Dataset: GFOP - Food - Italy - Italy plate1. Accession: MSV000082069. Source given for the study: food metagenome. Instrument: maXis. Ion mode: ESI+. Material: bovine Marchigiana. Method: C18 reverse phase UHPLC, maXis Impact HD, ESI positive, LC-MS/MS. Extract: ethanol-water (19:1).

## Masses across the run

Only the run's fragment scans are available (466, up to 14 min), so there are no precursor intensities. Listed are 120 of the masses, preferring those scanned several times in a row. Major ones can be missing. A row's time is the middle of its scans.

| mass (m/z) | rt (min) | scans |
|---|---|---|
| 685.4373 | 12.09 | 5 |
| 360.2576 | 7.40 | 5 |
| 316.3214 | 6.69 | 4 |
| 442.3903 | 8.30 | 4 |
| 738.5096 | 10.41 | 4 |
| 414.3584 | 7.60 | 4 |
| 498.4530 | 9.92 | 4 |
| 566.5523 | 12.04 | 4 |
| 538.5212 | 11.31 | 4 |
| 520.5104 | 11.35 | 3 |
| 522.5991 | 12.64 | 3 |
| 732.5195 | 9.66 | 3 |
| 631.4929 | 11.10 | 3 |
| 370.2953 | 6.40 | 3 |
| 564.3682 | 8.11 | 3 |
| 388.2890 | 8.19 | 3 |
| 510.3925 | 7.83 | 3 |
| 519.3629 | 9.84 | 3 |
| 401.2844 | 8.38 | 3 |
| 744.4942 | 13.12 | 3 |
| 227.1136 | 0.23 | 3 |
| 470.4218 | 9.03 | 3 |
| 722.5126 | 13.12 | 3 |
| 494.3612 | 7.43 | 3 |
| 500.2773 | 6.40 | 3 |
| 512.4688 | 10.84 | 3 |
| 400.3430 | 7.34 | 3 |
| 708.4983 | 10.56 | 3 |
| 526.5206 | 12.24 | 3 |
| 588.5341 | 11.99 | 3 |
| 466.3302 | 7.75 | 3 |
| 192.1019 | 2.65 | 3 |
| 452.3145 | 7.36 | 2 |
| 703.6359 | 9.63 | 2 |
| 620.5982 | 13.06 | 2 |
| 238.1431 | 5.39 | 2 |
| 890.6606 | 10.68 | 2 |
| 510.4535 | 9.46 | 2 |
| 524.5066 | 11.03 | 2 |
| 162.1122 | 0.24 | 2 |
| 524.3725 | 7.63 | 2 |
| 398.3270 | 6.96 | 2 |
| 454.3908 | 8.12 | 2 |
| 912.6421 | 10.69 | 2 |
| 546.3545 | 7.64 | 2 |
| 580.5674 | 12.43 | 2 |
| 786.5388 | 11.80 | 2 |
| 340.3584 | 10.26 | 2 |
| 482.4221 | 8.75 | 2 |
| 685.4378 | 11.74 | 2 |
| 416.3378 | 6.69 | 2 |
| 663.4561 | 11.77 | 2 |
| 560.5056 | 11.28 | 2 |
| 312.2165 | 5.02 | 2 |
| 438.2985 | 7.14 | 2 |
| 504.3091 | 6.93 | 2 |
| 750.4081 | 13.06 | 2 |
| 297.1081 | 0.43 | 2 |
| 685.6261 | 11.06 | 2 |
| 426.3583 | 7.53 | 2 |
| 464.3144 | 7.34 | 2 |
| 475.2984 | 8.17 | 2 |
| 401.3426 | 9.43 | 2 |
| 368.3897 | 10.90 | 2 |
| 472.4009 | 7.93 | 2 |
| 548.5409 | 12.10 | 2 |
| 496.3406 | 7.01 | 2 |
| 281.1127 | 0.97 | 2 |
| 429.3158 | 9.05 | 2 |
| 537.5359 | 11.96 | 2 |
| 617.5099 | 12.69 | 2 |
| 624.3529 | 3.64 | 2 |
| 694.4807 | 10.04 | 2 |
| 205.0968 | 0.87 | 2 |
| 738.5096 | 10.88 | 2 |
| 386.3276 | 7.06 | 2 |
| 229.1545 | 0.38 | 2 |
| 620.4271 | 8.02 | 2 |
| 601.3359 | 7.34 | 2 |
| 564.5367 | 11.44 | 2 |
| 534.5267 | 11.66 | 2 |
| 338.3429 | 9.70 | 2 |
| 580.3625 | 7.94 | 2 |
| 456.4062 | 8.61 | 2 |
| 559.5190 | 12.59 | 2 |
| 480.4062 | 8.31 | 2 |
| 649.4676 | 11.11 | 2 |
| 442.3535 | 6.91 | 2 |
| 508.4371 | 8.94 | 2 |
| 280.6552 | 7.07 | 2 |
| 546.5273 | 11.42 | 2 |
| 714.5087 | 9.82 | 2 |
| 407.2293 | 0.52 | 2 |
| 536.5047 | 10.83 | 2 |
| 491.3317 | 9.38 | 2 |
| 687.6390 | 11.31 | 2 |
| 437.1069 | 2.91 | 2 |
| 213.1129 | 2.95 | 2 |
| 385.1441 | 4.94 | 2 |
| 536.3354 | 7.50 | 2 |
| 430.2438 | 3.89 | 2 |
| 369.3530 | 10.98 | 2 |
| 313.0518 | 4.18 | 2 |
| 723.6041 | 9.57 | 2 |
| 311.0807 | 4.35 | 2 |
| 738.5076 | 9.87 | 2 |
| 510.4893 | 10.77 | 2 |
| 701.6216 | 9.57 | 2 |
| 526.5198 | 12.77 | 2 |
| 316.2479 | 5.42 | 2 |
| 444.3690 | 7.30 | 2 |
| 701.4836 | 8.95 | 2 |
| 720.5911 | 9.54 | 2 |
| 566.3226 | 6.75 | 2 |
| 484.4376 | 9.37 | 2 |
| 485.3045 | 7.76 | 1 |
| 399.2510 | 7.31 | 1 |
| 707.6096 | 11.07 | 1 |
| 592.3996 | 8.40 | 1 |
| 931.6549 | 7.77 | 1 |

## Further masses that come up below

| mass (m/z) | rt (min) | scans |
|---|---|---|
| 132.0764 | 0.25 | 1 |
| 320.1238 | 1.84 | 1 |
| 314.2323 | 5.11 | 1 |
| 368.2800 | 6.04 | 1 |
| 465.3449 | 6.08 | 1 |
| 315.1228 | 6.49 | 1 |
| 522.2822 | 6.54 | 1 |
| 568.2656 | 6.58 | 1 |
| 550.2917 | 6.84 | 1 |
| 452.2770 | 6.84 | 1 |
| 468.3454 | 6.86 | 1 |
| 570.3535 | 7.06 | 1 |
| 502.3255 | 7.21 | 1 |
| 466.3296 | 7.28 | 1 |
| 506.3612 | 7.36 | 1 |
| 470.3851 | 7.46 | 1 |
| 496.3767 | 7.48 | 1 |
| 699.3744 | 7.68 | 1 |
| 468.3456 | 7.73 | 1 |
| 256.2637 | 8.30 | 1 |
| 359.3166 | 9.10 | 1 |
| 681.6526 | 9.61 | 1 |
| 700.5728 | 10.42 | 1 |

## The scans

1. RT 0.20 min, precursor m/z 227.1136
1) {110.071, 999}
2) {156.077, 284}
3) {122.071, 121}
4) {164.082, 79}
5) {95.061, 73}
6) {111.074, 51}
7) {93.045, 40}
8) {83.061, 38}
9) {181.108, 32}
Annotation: C9H14N4O3, seen as [M+H]+. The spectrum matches Carnosine, NCCC(O)=NC(Cc1cnc[nH]1)C(=O)O (MSI level 2).
Peak assignments:
- 83.061 = C4H7N2+
- 93.045 = C5H5N2+
- 95.061 = C5H7N2+
- 110.071 = C5H8N3+ histidine immonium
- 122.071 = C6H8N3+
- 156.077 = C6H10N3O2+ (loss of C3H5NO)
- 164.082 = C8H10N3O+ (loss of CH5NO2)
- 181.108 = C8H13N4O+ (loss of CH2O2)

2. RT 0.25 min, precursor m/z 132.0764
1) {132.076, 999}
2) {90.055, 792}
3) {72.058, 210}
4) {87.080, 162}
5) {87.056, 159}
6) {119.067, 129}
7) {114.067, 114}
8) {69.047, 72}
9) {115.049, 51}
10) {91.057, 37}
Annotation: C4H9N3O2, seen as [M+H]+. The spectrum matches Creatine, C(=O)(O)CN(C)C(=N)N (MSI level 2). Belongs to Carboxylic acids and derivatives.
Peak assignments:
- 87.056 = C3H7N2O+ (loss of CH3NO)
- 90.055 = C3H8NO2+ (loss of CH2N2)
- 114.067 = C4H8N3O+ (loss of H2O)
- 132.076 = C4H10N3O2+ precursor

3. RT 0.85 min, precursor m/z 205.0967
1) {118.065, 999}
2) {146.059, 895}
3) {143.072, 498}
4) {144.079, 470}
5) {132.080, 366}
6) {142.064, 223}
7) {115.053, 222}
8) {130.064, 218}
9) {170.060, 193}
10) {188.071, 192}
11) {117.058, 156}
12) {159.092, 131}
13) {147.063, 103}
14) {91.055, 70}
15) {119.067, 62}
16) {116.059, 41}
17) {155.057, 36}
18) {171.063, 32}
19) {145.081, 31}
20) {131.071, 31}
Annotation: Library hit: Tryptophan; C11H12N2O2; [M+H]+; NC(Cc1c[nH]c2ccccc12)C(=O)O.
Peak assignments:
- 91.055 = C7H7+
- 115.053 = C9H7+ (loss of C2H6N2O2)
- 117.058 = C8H7N+•
- 118.065 = C8H8N+ (loss of C3H5NO2)
- 130.064 = C9H8N+ indolylmethyl (quinolinium)
- 132.080 = C9H10N+ (loss of C2H3NO2)
- 142.064 = C10H8N+ (loss of CH5NO2)
- 143.072 = C10H9N+•
- 146.059 = C9H8NO+ (loss of C2H5NO)
- 159.092 = C10H11N2+ tryptophan immonium
- 170.060 = C11H8NO+ (loss of H2O + NH3)
- 188.071 = C11H10NO2+ (loss of NH3)

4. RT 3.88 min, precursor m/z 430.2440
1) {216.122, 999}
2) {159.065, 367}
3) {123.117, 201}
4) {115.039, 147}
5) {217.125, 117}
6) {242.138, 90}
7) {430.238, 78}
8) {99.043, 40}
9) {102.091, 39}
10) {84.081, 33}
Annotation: Likely COC(=O)CCC(=O)OCCN1C(C)(C)CC(OC(=O)CCC(=O)OC)CC1(C)C (C21H35NO8, [M+H]+). Likely class: Carboxylic acids and derivatives.
Peak assignments:
- 99.043 = C5H7O2+
- 115.039 = C5H7O3+
- 123.117 = C9H15+
- 159.065 = C7H11O4+
- 216.122 = C10H18NO4+
- 242.138 = C12H20NO4+
Possible structures for C21H35NO8 [M+H]+ (probability):
- COC(=O)CCC(=O)OCCN1C(C)(C)CC(OC(=O)CCC(=O)OC)CC1(C)C, p=0.78
- other, p=0.22

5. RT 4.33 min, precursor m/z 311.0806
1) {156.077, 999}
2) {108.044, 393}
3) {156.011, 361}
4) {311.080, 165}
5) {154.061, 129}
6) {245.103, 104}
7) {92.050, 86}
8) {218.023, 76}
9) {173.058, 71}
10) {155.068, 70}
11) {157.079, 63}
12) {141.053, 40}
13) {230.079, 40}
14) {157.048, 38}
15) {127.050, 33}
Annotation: Likely Sulfadimethoxine, COc1cc(NS(=O)(=O)c2ccc(N)cc2)nc(OC)n1 (C12H14N4O4S, [M+H]+). Likely class: Benzene and substituted derivatives.
Peak assignments:
- 92.050 = C6H6N+
- 108.044 = C6H6NO+
- 154.061 = C6H8N3O2+
- 156.011 = C6H6NO2S+
- 156.077 = C6H10N3O2+
- 218.023 = C6H8N3O4S+ (loss of C6H7N)
- 245.103 = C12H13N4O2+ (loss of H2O2S)
- 311.080 = C12H15N4O4S+ precursor
Possible structures for C12H14N4O4S [M+H]+ (probability):
- Sulfadimethoxine, COc1cc(NS(=O)(=O)c2ccc(N)cc2)nc(OC)n1, p=0.79
- sulphamoprine, COc1cc(OC)nc(NS(=O)(=O)c2ccc(N)cc2)n1, p=0.09
- Sulfadoxine, COc1ncnc(NS(=O)(=O)c2ccc(N)cc2)c1OC, p=0.05
- other, p=0.07

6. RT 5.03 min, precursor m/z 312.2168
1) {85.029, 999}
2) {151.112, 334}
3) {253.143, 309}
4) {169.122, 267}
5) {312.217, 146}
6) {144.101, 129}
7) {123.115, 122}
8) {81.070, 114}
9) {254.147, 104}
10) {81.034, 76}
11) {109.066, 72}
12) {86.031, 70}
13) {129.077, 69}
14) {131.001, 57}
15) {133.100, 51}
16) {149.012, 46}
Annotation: [M+H]+ of CAR 10:2, C17H29NO4 (rule-based lipid annotation). The chain is known only by its carbons and double bonds.
Peak assignments:
- 81.034 = C5H5O+
- 81.070 = C6H9+
- 85.029 = C4H5O2+
- 109.066 = C7H9O+
- 144.101 = C7H14NO2+
- 151.112 = C10H15O+
- 169.122 = C10H17O2+
- 253.143 = C14H21O4+ (loss of C3H9N)
- 312.217 = C17H30NO4+ precursor

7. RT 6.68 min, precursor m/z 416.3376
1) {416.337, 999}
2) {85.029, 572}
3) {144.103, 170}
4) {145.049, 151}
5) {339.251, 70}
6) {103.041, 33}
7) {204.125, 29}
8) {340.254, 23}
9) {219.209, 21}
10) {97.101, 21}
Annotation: Level 3: CAR 16:0;O | C23H45NO5 | [M+H]+.
Peak assignments:
- 85.029 = C4H5O2+
- 144.103 = C7H14NO2+
- 145.049 = C6H9O4+
- 339.251 = C20H35O4+
- 416.337 = C23H46NO5+ precursor

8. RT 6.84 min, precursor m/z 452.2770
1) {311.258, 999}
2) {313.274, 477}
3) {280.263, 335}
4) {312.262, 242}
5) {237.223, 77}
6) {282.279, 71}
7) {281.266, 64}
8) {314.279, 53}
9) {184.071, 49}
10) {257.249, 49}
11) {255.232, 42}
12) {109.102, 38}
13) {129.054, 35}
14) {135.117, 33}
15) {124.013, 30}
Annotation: [M+H]+ of LPE 16:1, C21H42NO7P (rule-based lipid annotation).
Peak assignments:
- 237.223 = C16H29O+
- 255.232 = C16H31O2+
- 257.249 = C16H33O2+
- 280.263 = C18H34NO+
- 282.279 = C18H36NO+
- 311.258 = C19H35O3+
- 313.274 = C19H37O3+

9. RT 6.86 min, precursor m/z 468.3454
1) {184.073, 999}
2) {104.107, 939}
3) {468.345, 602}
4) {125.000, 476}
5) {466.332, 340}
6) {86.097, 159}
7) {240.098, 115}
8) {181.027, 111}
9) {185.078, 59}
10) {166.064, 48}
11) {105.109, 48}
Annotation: Tentatively the lipid LPC O-15:0 (C23H50NO6P, [M+H]+).
Peak assignments:
- 86.097 = C5H12N+
- 104.107 = C5H14NO+
- 125.000 = C2H6O4P+
- 181.027 = C5H10O5P+
- 240.098 = C8H19NO5P+
- 468.345 = C23H51NO6P+ precursor

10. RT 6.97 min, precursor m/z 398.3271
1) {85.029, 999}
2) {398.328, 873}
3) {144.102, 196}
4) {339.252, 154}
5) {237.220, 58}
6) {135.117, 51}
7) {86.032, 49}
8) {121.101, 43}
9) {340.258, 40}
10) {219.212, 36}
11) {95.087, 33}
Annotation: [M+H]+ of CAR 16:1, C23H43NO4 (rule-based lipid annotation).
Peak assignments:
- 85.029 = C4H5O2+
- 121.101 = C9H13+
- 135.117 = C10H15+
- 144.102 = C7H14NO2+
- 237.220 = C16H29O+
- 339.252 = C20H35O4+ (loss of C3H9N)
- 398.328 = C23H44NO4+ precursor

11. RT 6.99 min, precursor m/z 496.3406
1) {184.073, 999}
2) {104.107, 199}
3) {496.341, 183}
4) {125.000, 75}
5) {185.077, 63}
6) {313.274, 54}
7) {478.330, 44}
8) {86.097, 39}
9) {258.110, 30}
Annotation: Lipid: LPC 16:0 (C24H50NO7P, [M+H]+).
Peak assignments:
- 104.107 = C5H14NO+
- 125.000 = C2H6O4P+
- 313.274 = C19H37O3+
- 478.330 = C24H49NO6P+ (loss of H2O)
- 496.341 = C24H51NO7P+ precursor

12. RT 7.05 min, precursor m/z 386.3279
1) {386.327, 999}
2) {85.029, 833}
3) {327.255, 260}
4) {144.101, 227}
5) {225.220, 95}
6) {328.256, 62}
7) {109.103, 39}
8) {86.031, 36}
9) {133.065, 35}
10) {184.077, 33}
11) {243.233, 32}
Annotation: [M+H]+ of CAR 15:0, C22H43NO4 (rule-based lipid annotation).
Peak assignments:
- 85.029 = C4H5O2+
- 133.065 = C9H9O+
- 225.220 = C15H29O+
- 327.255 = C19H35O4+ (loss of C3H9N)
- 386.327 = C22H44NO4+ precursor

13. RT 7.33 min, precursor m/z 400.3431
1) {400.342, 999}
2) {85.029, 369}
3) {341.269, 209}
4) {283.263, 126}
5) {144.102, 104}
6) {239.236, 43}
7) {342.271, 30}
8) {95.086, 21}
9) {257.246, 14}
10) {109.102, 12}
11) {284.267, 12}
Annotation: Fragments are those of a acylcarnitine. Mass fits CAR 16:0, C23H45NO4, as [M+H]+.
Peak assignments:
- 85.029 = C4H5O2+
- 95.086 = C7H11+
- 144.102 = C7H14NO2+
- 239.236 = C16H31O+
- 283.263 = C18H35O2+
- 341.269 = C20H37O4+ (loss of C3H9N)
- 400.342 = C23H46NO4+ precursor

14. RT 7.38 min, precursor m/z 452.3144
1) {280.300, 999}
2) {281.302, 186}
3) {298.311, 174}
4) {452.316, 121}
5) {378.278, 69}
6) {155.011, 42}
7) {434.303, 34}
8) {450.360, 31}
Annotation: Tentatively the lipid LPE O-17:1 (C22H46NO6P, [M+H]+).
Peak assignments:
- 155.011 = C3H8O5P+
- 280.300 = C19H38N+
- 298.311 = C19H40NO+
- 378.278 = C19H41NO4P+ (loss of C3H6O2)
- 452.316 = C22H47NO6P+ precursor

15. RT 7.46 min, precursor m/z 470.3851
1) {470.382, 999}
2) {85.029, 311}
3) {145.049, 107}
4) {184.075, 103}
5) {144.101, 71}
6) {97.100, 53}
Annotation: [M+H]+ of CAR 20:1;O, C27H51NO5 (rule-based lipid annotation). Only the carbons, unsaturation and extra oxygens of the chain are known.
Peak assignments:
- 85.029 = C4H5O2+
- 144.101 = C7H14NO2+
- 145.049 = C6H9O4+
- 470.382 = C27H52NO5+ precursor

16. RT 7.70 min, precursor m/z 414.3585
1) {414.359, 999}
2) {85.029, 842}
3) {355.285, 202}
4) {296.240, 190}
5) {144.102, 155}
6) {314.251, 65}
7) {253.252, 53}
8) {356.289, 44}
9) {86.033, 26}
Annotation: Fragments are those of a acylcarnitine. Mass fits CAR 17:0, C24H47NO4, as [M+H]+.
Peak assignments:
- 85.029 = C4H5O2+
- 144.102 = C7H14NO2+
- 253.252 = C17H33O+
- 355.285 = C21H39O4+ (loss of C3H9N)
- 414.359 = C24H48NO4+ precursor

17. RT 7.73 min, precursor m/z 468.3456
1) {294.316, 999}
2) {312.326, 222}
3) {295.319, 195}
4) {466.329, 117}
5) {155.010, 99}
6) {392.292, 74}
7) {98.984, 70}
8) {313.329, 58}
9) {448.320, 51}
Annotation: Probably LPE O-18:0, C23H50NO6P, as [M+H]+.
Peak assignments:
- 98.984 = H4O4P+
- 155.010 = C3H8O5P+
- 294.316 = C20H40N+
- 312.326 = C20H42NO+
- 392.292 = C20H43NO4P+ (loss of C3H8O2)

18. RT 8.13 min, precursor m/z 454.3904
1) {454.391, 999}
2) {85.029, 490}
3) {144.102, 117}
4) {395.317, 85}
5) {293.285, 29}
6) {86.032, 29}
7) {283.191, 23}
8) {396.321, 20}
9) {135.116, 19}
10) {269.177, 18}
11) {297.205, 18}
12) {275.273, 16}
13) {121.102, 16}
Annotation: Fragments are those of a acylcarnitine. Mass fits CAR 20:1, C27H51NO4, as [M+H]+.
Peak assignments:
- 85.029 = C4H5O2+
- 144.102 = C7H14NO2+
- 283.191 = C16H27O4+
- 293.285 = C20H37O+
- 395.317 = C24H43O4+ (loss of C3H9N)
- 454.391 = C27H52NO4+ precursor

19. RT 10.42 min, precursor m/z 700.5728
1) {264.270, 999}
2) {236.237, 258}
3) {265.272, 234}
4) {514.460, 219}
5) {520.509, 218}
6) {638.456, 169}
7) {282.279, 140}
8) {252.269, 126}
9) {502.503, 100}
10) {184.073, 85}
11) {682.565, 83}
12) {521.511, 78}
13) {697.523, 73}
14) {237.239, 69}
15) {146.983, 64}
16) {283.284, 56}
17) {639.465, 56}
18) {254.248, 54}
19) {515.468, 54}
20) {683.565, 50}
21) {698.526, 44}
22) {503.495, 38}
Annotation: Lipid: HexCer 18:1;O2/16:0 (C40H77NO8, [M+H]+). Double-bond positions are not determined.
Peak assignments:
- 236.237 = C16H30N+
- 252.269 = C17H34N+
- 254.248 = C16H32NO+
- 264.270 = C18H34N+
- 282.279 = C18H36NO+
- 515.468 = C31H63O5+
- 520.509 = C34H66NO2+
- 682.565 = C40H76NO7+ (loss of H2O)

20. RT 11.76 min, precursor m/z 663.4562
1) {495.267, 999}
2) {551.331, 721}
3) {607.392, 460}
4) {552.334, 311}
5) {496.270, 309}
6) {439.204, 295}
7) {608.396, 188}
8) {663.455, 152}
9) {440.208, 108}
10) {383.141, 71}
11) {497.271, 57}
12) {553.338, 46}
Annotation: Tris(2,4-di-tert-butylphenyl)phosphate, C42H63O4P, [M+H]+, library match (level 2). SMILES CC(C)(C)c1ccc(OP(=O)(Oc2ccc(C(C)(C)C)cc2C(C)(C)C)Oc2ccc(C(C)(C)C)cc2C(C)(C)C)c(C(C)(C)C)c1. Compound class: Organic acids and derivatives / Organic phosphoric acids and derivatives.
Peak assignments:
- 383.141 = C22H24O4P+
- 439.204 = C26H32O4P+
- 495.267 = C30H40O4P+
- 551.331 = C34H48O4P+
- 607.392 = C38H56O4P+ (loss of C4H8)
- 663.455 = C42H64O4P+ precursor

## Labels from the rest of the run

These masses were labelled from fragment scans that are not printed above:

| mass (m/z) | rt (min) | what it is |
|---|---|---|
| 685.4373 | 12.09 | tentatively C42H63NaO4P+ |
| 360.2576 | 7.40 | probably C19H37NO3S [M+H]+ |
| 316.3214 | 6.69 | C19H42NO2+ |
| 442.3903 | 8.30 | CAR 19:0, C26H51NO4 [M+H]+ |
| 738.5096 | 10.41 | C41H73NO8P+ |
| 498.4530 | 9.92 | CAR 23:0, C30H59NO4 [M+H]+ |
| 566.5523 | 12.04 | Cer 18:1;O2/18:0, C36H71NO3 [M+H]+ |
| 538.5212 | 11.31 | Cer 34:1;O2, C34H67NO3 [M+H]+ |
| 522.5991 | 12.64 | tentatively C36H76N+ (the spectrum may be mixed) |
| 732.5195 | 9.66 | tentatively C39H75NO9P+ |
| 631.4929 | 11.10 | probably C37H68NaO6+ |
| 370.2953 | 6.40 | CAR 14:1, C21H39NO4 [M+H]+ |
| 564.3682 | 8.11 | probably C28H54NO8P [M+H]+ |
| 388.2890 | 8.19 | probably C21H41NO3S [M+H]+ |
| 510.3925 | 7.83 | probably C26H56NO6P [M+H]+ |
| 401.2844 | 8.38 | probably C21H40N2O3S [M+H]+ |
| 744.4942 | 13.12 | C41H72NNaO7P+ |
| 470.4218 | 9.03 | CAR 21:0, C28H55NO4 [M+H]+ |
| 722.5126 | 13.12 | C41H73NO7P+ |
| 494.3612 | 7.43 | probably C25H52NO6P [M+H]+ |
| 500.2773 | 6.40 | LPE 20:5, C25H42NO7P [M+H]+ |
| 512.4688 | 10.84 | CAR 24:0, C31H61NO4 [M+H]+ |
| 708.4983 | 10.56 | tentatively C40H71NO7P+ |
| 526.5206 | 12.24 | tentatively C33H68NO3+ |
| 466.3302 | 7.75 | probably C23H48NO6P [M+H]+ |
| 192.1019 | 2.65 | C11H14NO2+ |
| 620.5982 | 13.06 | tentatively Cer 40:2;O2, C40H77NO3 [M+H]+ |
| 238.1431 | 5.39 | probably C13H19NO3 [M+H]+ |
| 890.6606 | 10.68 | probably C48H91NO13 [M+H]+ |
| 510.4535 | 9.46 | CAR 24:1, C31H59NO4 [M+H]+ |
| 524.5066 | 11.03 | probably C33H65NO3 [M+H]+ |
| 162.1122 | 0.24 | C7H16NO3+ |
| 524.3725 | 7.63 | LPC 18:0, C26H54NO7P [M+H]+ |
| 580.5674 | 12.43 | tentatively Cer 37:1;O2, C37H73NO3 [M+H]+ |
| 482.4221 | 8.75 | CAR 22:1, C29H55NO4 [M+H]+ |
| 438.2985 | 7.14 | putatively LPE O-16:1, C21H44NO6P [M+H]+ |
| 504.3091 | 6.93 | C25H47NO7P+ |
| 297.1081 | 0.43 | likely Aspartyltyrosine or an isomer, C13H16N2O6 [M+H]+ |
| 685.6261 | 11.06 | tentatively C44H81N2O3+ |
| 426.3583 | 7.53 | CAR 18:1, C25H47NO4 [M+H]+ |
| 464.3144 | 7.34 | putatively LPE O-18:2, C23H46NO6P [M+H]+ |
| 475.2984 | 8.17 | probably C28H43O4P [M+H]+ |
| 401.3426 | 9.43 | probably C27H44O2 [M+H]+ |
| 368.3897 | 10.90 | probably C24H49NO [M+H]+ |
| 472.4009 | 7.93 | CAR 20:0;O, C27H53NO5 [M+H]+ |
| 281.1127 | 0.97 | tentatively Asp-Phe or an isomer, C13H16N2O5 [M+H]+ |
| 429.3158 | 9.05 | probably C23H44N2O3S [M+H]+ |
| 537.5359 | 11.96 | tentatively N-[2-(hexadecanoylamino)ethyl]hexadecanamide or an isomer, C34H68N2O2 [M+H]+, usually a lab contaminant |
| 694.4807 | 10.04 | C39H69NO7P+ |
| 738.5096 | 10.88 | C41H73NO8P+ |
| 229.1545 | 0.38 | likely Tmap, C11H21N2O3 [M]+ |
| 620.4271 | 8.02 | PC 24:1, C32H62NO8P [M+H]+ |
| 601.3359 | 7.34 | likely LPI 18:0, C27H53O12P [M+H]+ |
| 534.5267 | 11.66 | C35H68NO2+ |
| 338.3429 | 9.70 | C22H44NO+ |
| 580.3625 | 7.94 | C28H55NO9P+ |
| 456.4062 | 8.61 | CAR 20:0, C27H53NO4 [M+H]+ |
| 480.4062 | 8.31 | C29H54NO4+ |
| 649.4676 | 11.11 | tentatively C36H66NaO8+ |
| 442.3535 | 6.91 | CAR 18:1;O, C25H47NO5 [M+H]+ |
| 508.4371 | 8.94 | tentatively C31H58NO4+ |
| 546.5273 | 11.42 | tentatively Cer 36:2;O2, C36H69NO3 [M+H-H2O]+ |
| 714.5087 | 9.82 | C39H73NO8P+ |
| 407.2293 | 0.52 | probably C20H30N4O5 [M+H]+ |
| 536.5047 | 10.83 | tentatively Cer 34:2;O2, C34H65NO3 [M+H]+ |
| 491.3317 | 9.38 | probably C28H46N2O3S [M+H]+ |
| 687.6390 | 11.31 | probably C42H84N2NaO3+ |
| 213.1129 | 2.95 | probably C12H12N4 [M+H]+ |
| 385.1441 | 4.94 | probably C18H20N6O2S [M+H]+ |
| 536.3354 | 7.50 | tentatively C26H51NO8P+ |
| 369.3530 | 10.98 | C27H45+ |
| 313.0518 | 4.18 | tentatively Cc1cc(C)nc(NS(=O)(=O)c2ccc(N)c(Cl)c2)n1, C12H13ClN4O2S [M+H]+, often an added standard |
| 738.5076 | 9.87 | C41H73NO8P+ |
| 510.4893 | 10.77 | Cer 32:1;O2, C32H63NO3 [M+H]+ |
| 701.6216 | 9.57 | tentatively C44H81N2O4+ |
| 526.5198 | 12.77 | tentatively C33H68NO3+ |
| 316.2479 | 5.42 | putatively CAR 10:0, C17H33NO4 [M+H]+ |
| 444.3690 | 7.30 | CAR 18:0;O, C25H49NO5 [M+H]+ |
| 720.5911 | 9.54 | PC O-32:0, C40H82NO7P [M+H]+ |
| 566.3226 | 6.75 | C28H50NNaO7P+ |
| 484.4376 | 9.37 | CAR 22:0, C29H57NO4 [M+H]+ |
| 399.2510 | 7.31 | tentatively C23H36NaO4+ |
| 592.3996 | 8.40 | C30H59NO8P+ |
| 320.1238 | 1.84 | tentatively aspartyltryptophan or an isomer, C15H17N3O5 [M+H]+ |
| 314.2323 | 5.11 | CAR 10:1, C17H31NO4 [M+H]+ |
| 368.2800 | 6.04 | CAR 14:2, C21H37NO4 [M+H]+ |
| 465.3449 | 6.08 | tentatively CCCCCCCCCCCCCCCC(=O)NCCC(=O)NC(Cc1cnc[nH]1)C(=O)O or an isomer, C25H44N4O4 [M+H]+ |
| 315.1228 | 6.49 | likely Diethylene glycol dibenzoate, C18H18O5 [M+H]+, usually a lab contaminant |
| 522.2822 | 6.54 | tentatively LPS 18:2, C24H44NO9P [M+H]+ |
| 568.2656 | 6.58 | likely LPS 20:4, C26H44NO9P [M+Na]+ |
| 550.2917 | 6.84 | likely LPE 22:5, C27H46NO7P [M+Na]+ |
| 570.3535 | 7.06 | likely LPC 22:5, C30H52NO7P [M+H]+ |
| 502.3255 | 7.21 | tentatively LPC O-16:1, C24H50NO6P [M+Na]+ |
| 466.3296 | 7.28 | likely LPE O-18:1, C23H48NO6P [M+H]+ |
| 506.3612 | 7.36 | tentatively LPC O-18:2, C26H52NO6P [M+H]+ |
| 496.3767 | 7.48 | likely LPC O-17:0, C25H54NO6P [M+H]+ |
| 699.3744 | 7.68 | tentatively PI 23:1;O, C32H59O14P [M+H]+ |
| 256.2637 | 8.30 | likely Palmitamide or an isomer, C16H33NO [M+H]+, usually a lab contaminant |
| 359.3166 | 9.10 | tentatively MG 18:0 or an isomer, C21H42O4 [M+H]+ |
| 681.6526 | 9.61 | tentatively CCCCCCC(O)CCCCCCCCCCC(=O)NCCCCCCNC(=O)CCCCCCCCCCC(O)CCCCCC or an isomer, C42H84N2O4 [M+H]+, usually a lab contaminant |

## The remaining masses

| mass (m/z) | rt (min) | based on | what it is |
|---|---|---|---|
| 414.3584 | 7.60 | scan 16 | CAR 17:0, C24H47NO4 [M+H]+ |
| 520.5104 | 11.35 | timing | probably [M+H-H2O]+ of the molecule that gives 538.5212 (Cer 34:1;O2) |
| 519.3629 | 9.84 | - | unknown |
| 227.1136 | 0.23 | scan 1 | putatively Carnosine, C9H14N4O3 [M+H]+ |
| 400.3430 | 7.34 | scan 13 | CAR 16:0, C23H45NO4 [M+H]+ |
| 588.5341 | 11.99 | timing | probably [M+Na]+ of the molecule that gives 566.5523 (Cer 18:1;O2/18:0) |
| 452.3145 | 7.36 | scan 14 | tentatively LPE O-17:1, C22H46NO6P [M+H]+ |
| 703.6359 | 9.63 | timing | probably [M+Na]+ of the molecule that gives 681.6526 (C42H84N2O4), usually a lab contaminant |
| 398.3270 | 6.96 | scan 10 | CAR 16:1, C23H43NO4 [M+H]+ |
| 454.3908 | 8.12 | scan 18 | CAR 20:1, C27H51NO4 [M+H]+ |
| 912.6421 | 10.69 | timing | probably [M+Na]+ of the molecule that gives 890.6606 (C48H91NO13) |
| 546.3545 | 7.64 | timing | probably [M+Na]+ of the molecule that gives 524.3725 (LPC 18:0) |
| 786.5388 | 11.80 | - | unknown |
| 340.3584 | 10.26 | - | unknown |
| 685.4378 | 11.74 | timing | probably [M+Na]+ of the molecule that gives 663.4561 (putatively Tris(2,4-di-tert-butylphenyl)phosphate), usually a lab contaminant |
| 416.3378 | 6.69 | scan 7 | CAR 16:0;O, C23H45NO5 [M+H]+ |
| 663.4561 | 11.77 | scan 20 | putatively Tris(2,4-di-tert-butylphenyl)phosphate, C42H63O4P [M+H]+, usually a lab contaminant |
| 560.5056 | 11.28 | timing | probably [M+Na]+ of the molecule that gives 538.5212 (Cer 34:1;O2) |
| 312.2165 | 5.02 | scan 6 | CAR 10:2, C17H29NO4 [M+H]+ |
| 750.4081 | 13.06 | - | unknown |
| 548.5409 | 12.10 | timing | probably [M+H-H2O]+ of the molecule that gives 566.5523 (Cer 18:1;O2/18:0) |
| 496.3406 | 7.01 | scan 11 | LPC 16:0, C24H50NO7P [M+H]+ |
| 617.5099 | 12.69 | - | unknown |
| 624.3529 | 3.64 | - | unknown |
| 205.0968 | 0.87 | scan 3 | putatively Tryptophan, C11H12N2O2 [M+H]+ |
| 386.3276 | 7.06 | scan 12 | CAR 15:0, C22H43NO4 [M+H]+ |
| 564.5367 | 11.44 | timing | probably [M+H]+ of the molecule that gives 546.5273 (tentatively Cer 36:2;O2) |
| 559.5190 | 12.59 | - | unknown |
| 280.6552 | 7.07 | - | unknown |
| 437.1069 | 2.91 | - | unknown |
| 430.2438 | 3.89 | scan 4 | likely COC(=O)CCC(=O)OCCN1C(C)(C)CC(OC(=O)CCC(=O)OC)CC1(C)C, C21H35NO8 [M+H]+, usually a lab contaminant |
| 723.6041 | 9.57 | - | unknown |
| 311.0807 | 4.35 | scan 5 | likely Sulfadimethoxine, C12H14N4O4S [M+H]+, often an added standard |
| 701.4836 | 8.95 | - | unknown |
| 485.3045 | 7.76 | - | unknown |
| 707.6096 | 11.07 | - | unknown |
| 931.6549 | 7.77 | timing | probably [2M+H]+ of the molecule that gives 466.3302 (C23H48NO6P) |
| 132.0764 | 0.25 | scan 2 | putatively Creatine, C4H9N3O2 [M+H]+ |
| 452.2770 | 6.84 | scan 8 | LPE 16:1, C21H42NO7P [M+H]+ |
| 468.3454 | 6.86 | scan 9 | tentatively LPC O-15:0, C23H50NO6P [M+H]+ |
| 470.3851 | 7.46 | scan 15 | CAR 20:1;O, C27H51NO5 [M+H]+ |
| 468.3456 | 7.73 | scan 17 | likely LPE O-18:0, C23H50NO6P [M+H]+ |
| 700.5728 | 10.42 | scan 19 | HexCer 18:1;O2/16:0, C40H77NO8 [M+H]+ |

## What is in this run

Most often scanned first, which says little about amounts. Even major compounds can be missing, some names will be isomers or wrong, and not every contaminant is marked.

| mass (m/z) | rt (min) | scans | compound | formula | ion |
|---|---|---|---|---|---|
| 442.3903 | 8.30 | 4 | CAR 19:0 | C26H51NO4 | [M+H]+ |
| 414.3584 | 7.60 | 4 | CAR 17:0 | C24H47NO4 | [M+H]+ |
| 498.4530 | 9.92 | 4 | CAR 23:0 | C30H59NO4 | [M+H]+ |
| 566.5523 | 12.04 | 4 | Cer 18:1;O2/18:0 | C36H71NO3 | [M+H]+ |
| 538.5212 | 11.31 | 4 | Cer 34:1;O2 | C34H67NO3 | [M+H]+ |
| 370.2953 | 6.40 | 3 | CAR 14:1 | C21H39NO4 | [M+H]+ |
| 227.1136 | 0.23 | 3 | putatively Carnosine | C9H14N4O3 | [M+H]+ |
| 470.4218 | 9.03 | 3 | CAR 21:0 | C28H55NO4 | [M+H]+ |
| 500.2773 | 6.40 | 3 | LPE 20:5 | C25H42NO7P | [M+H]+ |
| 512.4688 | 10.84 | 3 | CAR 24:0 | C31H61NO4 | [M+H]+ |
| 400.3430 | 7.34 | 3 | CAR 16:0 | C23H45NO4 | [M+H]+ |
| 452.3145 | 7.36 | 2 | tentatively LPE O-17:1 | C22H46NO6P | [M+H]+ |
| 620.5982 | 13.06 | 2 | tentatively Cer 40:2;O2 | C40H77NO3 | [M+H]+ |
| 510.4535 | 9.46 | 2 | CAR 24:1 | C31H59NO4 | [M+H]+ |
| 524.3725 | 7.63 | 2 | LPC 18:0 | C26H54NO7P | [M+H]+ |
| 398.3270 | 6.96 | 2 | CAR 16:1 | C23H43NO4 | [M+H]+ |
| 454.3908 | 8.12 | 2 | CAR 20:1 | C27H51NO4 | [M+H]+ |
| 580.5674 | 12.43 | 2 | tentatively Cer 37:1;O2 | C37H73NO3 | [M+H]+ |
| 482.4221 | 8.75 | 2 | CAR 22:1 | C29H55NO4 | [M+H]+ |
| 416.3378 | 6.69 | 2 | CAR 16:0;O | C23H45NO5 | [M+H]+ |
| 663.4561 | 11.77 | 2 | putatively Tris(2,4-di-tert-butylphenyl)phosphate, usually a lab contaminant | C42H63O4P | [M+H]+ |
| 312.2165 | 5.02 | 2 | CAR 10:2 | C17H29NO4 | [M+H]+ |
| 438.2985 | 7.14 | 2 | putatively LPE O-16:1 | C21H44NO6P | [M+H]+ |
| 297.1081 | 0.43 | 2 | likely Aspartyltyrosine or an isomer | C13H16N2O6 | [M+H]+ |
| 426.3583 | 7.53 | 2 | CAR 18:1 | C25H47NO4 | [M+H]+ |
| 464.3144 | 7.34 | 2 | putatively LPE O-18:2 | C23H46NO6P | [M+H]+ |
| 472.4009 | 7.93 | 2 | CAR 20:0;O | C27H53NO5 | [M+H]+ |
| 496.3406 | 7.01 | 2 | LPC 16:0 | C24H50NO7P | [M+H]+ |
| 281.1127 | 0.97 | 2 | tentatively Asp-Phe or an isomer | C13H16N2O5 | [M+H]+ |
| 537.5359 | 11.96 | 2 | tentatively N-[2-(hexadecanoylamino)ethyl]hexadecanamide or an isomer, usually a lab contaminant | C34H68N2O2 | [M+H]+ |
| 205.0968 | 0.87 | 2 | putatively Tryptophan | C11H12N2O2 | [M+H]+ |
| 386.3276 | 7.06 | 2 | CAR 15:0 | C22H43NO4 | [M+H]+ |
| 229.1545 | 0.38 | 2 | likely Tmap | C11H21N2O3 | [M]+ |
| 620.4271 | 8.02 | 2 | PC 24:1 | C32H62NO8P | [M+H]+ |
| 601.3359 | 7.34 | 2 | likely LPI 18:0 | C27H53O12P | [M+H]+ |
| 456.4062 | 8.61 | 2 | CAR 20:0 | C27H53NO4 | [M+H]+ |
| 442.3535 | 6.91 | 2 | CAR 18:1;O | C25H47NO5 | [M+H]+ |
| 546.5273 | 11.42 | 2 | tentatively Cer 36:2;O2 | C36H69NO3 | [M+H-H2O]+ |
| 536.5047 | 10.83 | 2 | tentatively Cer 34:2;O2 | C34H65NO3 | [M+H]+ |
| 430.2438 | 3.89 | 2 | likely COC(=O)CCC(=O)OCCN1C(C)(C)CC(OC(=O)CCC(=O)OC)CC1(C)C, usually a lab contaminant | C21H35NO8 | [M+H]+ |
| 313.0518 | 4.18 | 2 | tentatively Cc1cc(C)nc(NS(=O)(=O)c2ccc(N)c(Cl)c2)n1, often an added standard | C12H13ClN4O2S | [M+H]+ |
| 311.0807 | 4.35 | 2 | likely Sulfadimethoxine, often an added standard | C12H14N4O4S | [M+H]+ |
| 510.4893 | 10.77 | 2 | Cer 32:1;O2 | C32H63NO3 | [M+H]+ |
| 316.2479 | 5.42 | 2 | putatively CAR 10:0 | C17H33NO4 | [M+H]+ |
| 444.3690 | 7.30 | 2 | CAR 18:0;O | C25H49NO5 | [M+H]+ |
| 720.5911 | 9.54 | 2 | PC O-32:0 | C40H82NO7P | [M+H]+ |
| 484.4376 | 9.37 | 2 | CAR 22:0 | C29H57NO4 | [M+H]+ |
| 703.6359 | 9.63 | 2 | tentatively CCCCCCC(O)CCCCCCCCCCC(=O)NCCCCCCNC(=O)CCCCCCCCCCC(O)CCCCCC or an isomer, usually a lab contaminant | C42H84N2O4 | probably [M+Na]+ |
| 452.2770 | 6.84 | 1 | LPE 16:1 | C21H42NO7P | [M+H]+ |
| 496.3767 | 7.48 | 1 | likely LPC O-17:0 | C25H54NO6P | [M+H]+ |
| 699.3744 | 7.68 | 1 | tentatively PI 23:1;O | C32H59O14P | [M+H]+ |
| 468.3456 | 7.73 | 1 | likely LPE O-18:0 | C23H50NO6P | [M+H]+ |
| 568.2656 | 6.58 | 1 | likely LPS 20:4 | C26H44NO9P | [M+Na]+ |
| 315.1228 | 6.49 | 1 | likely Diethylene glycol dibenzoate, usually a lab contaminant | C18H18O5 | [M+H]+ |
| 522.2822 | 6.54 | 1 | tentatively LPS 18:2 | C24H44NO9P | [M+H]+ |
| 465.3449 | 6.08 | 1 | tentatively CCCCCCCCCCCCCCCC(=O)NCCC(=O)NC(Cc1cnc[nH]1)C(=O)O or an isomer | C25H44N4O4 | [M+H]+ |
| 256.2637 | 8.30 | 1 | likely Palmitamide or an isomer, usually a lab contaminant | C16H33NO | [M+H]+ |
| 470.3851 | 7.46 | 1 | CAR 20:1;O | C27H51NO5 | [M+H]+ |
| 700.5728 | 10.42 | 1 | HexCer 18:1;O2/16:0 | C40H77NO8 | [M+H]+ |
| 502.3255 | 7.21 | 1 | tentatively LPC O-16:1 | C24H50NO6P | [M+Na]+ |
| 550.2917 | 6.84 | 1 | likely LPE 22:5 | C27H46NO7P | [M+Na]+ |
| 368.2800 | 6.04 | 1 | CAR 14:2 | C21H37NO4 | [M+H]+ |
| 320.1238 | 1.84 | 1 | tentatively aspartyltryptophan or an isomer | C15H17N3O5 | [M+H]+ |
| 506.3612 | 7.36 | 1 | tentatively LPC O-18:2 | C26H52NO6P | [M+H]+ |
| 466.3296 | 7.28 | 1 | likely LPE O-18:1 | C23H48NO6P | [M+H]+ |
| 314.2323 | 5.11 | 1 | CAR 10:1 | C17H31NO4 | [M+H]+ |
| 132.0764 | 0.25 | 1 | putatively Creatine | C4H9N3O2 | [M+H]+ |
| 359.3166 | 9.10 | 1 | tentatively MG 18:0 or an isomer | C21H42O4 | [M+H]+ |
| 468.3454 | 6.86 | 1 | tentatively LPC O-15:0 | C23H50NO6P | [M+H]+ |
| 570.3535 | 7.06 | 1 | likely LPC 22:5 | C30H52NO7P | [M+H]+ |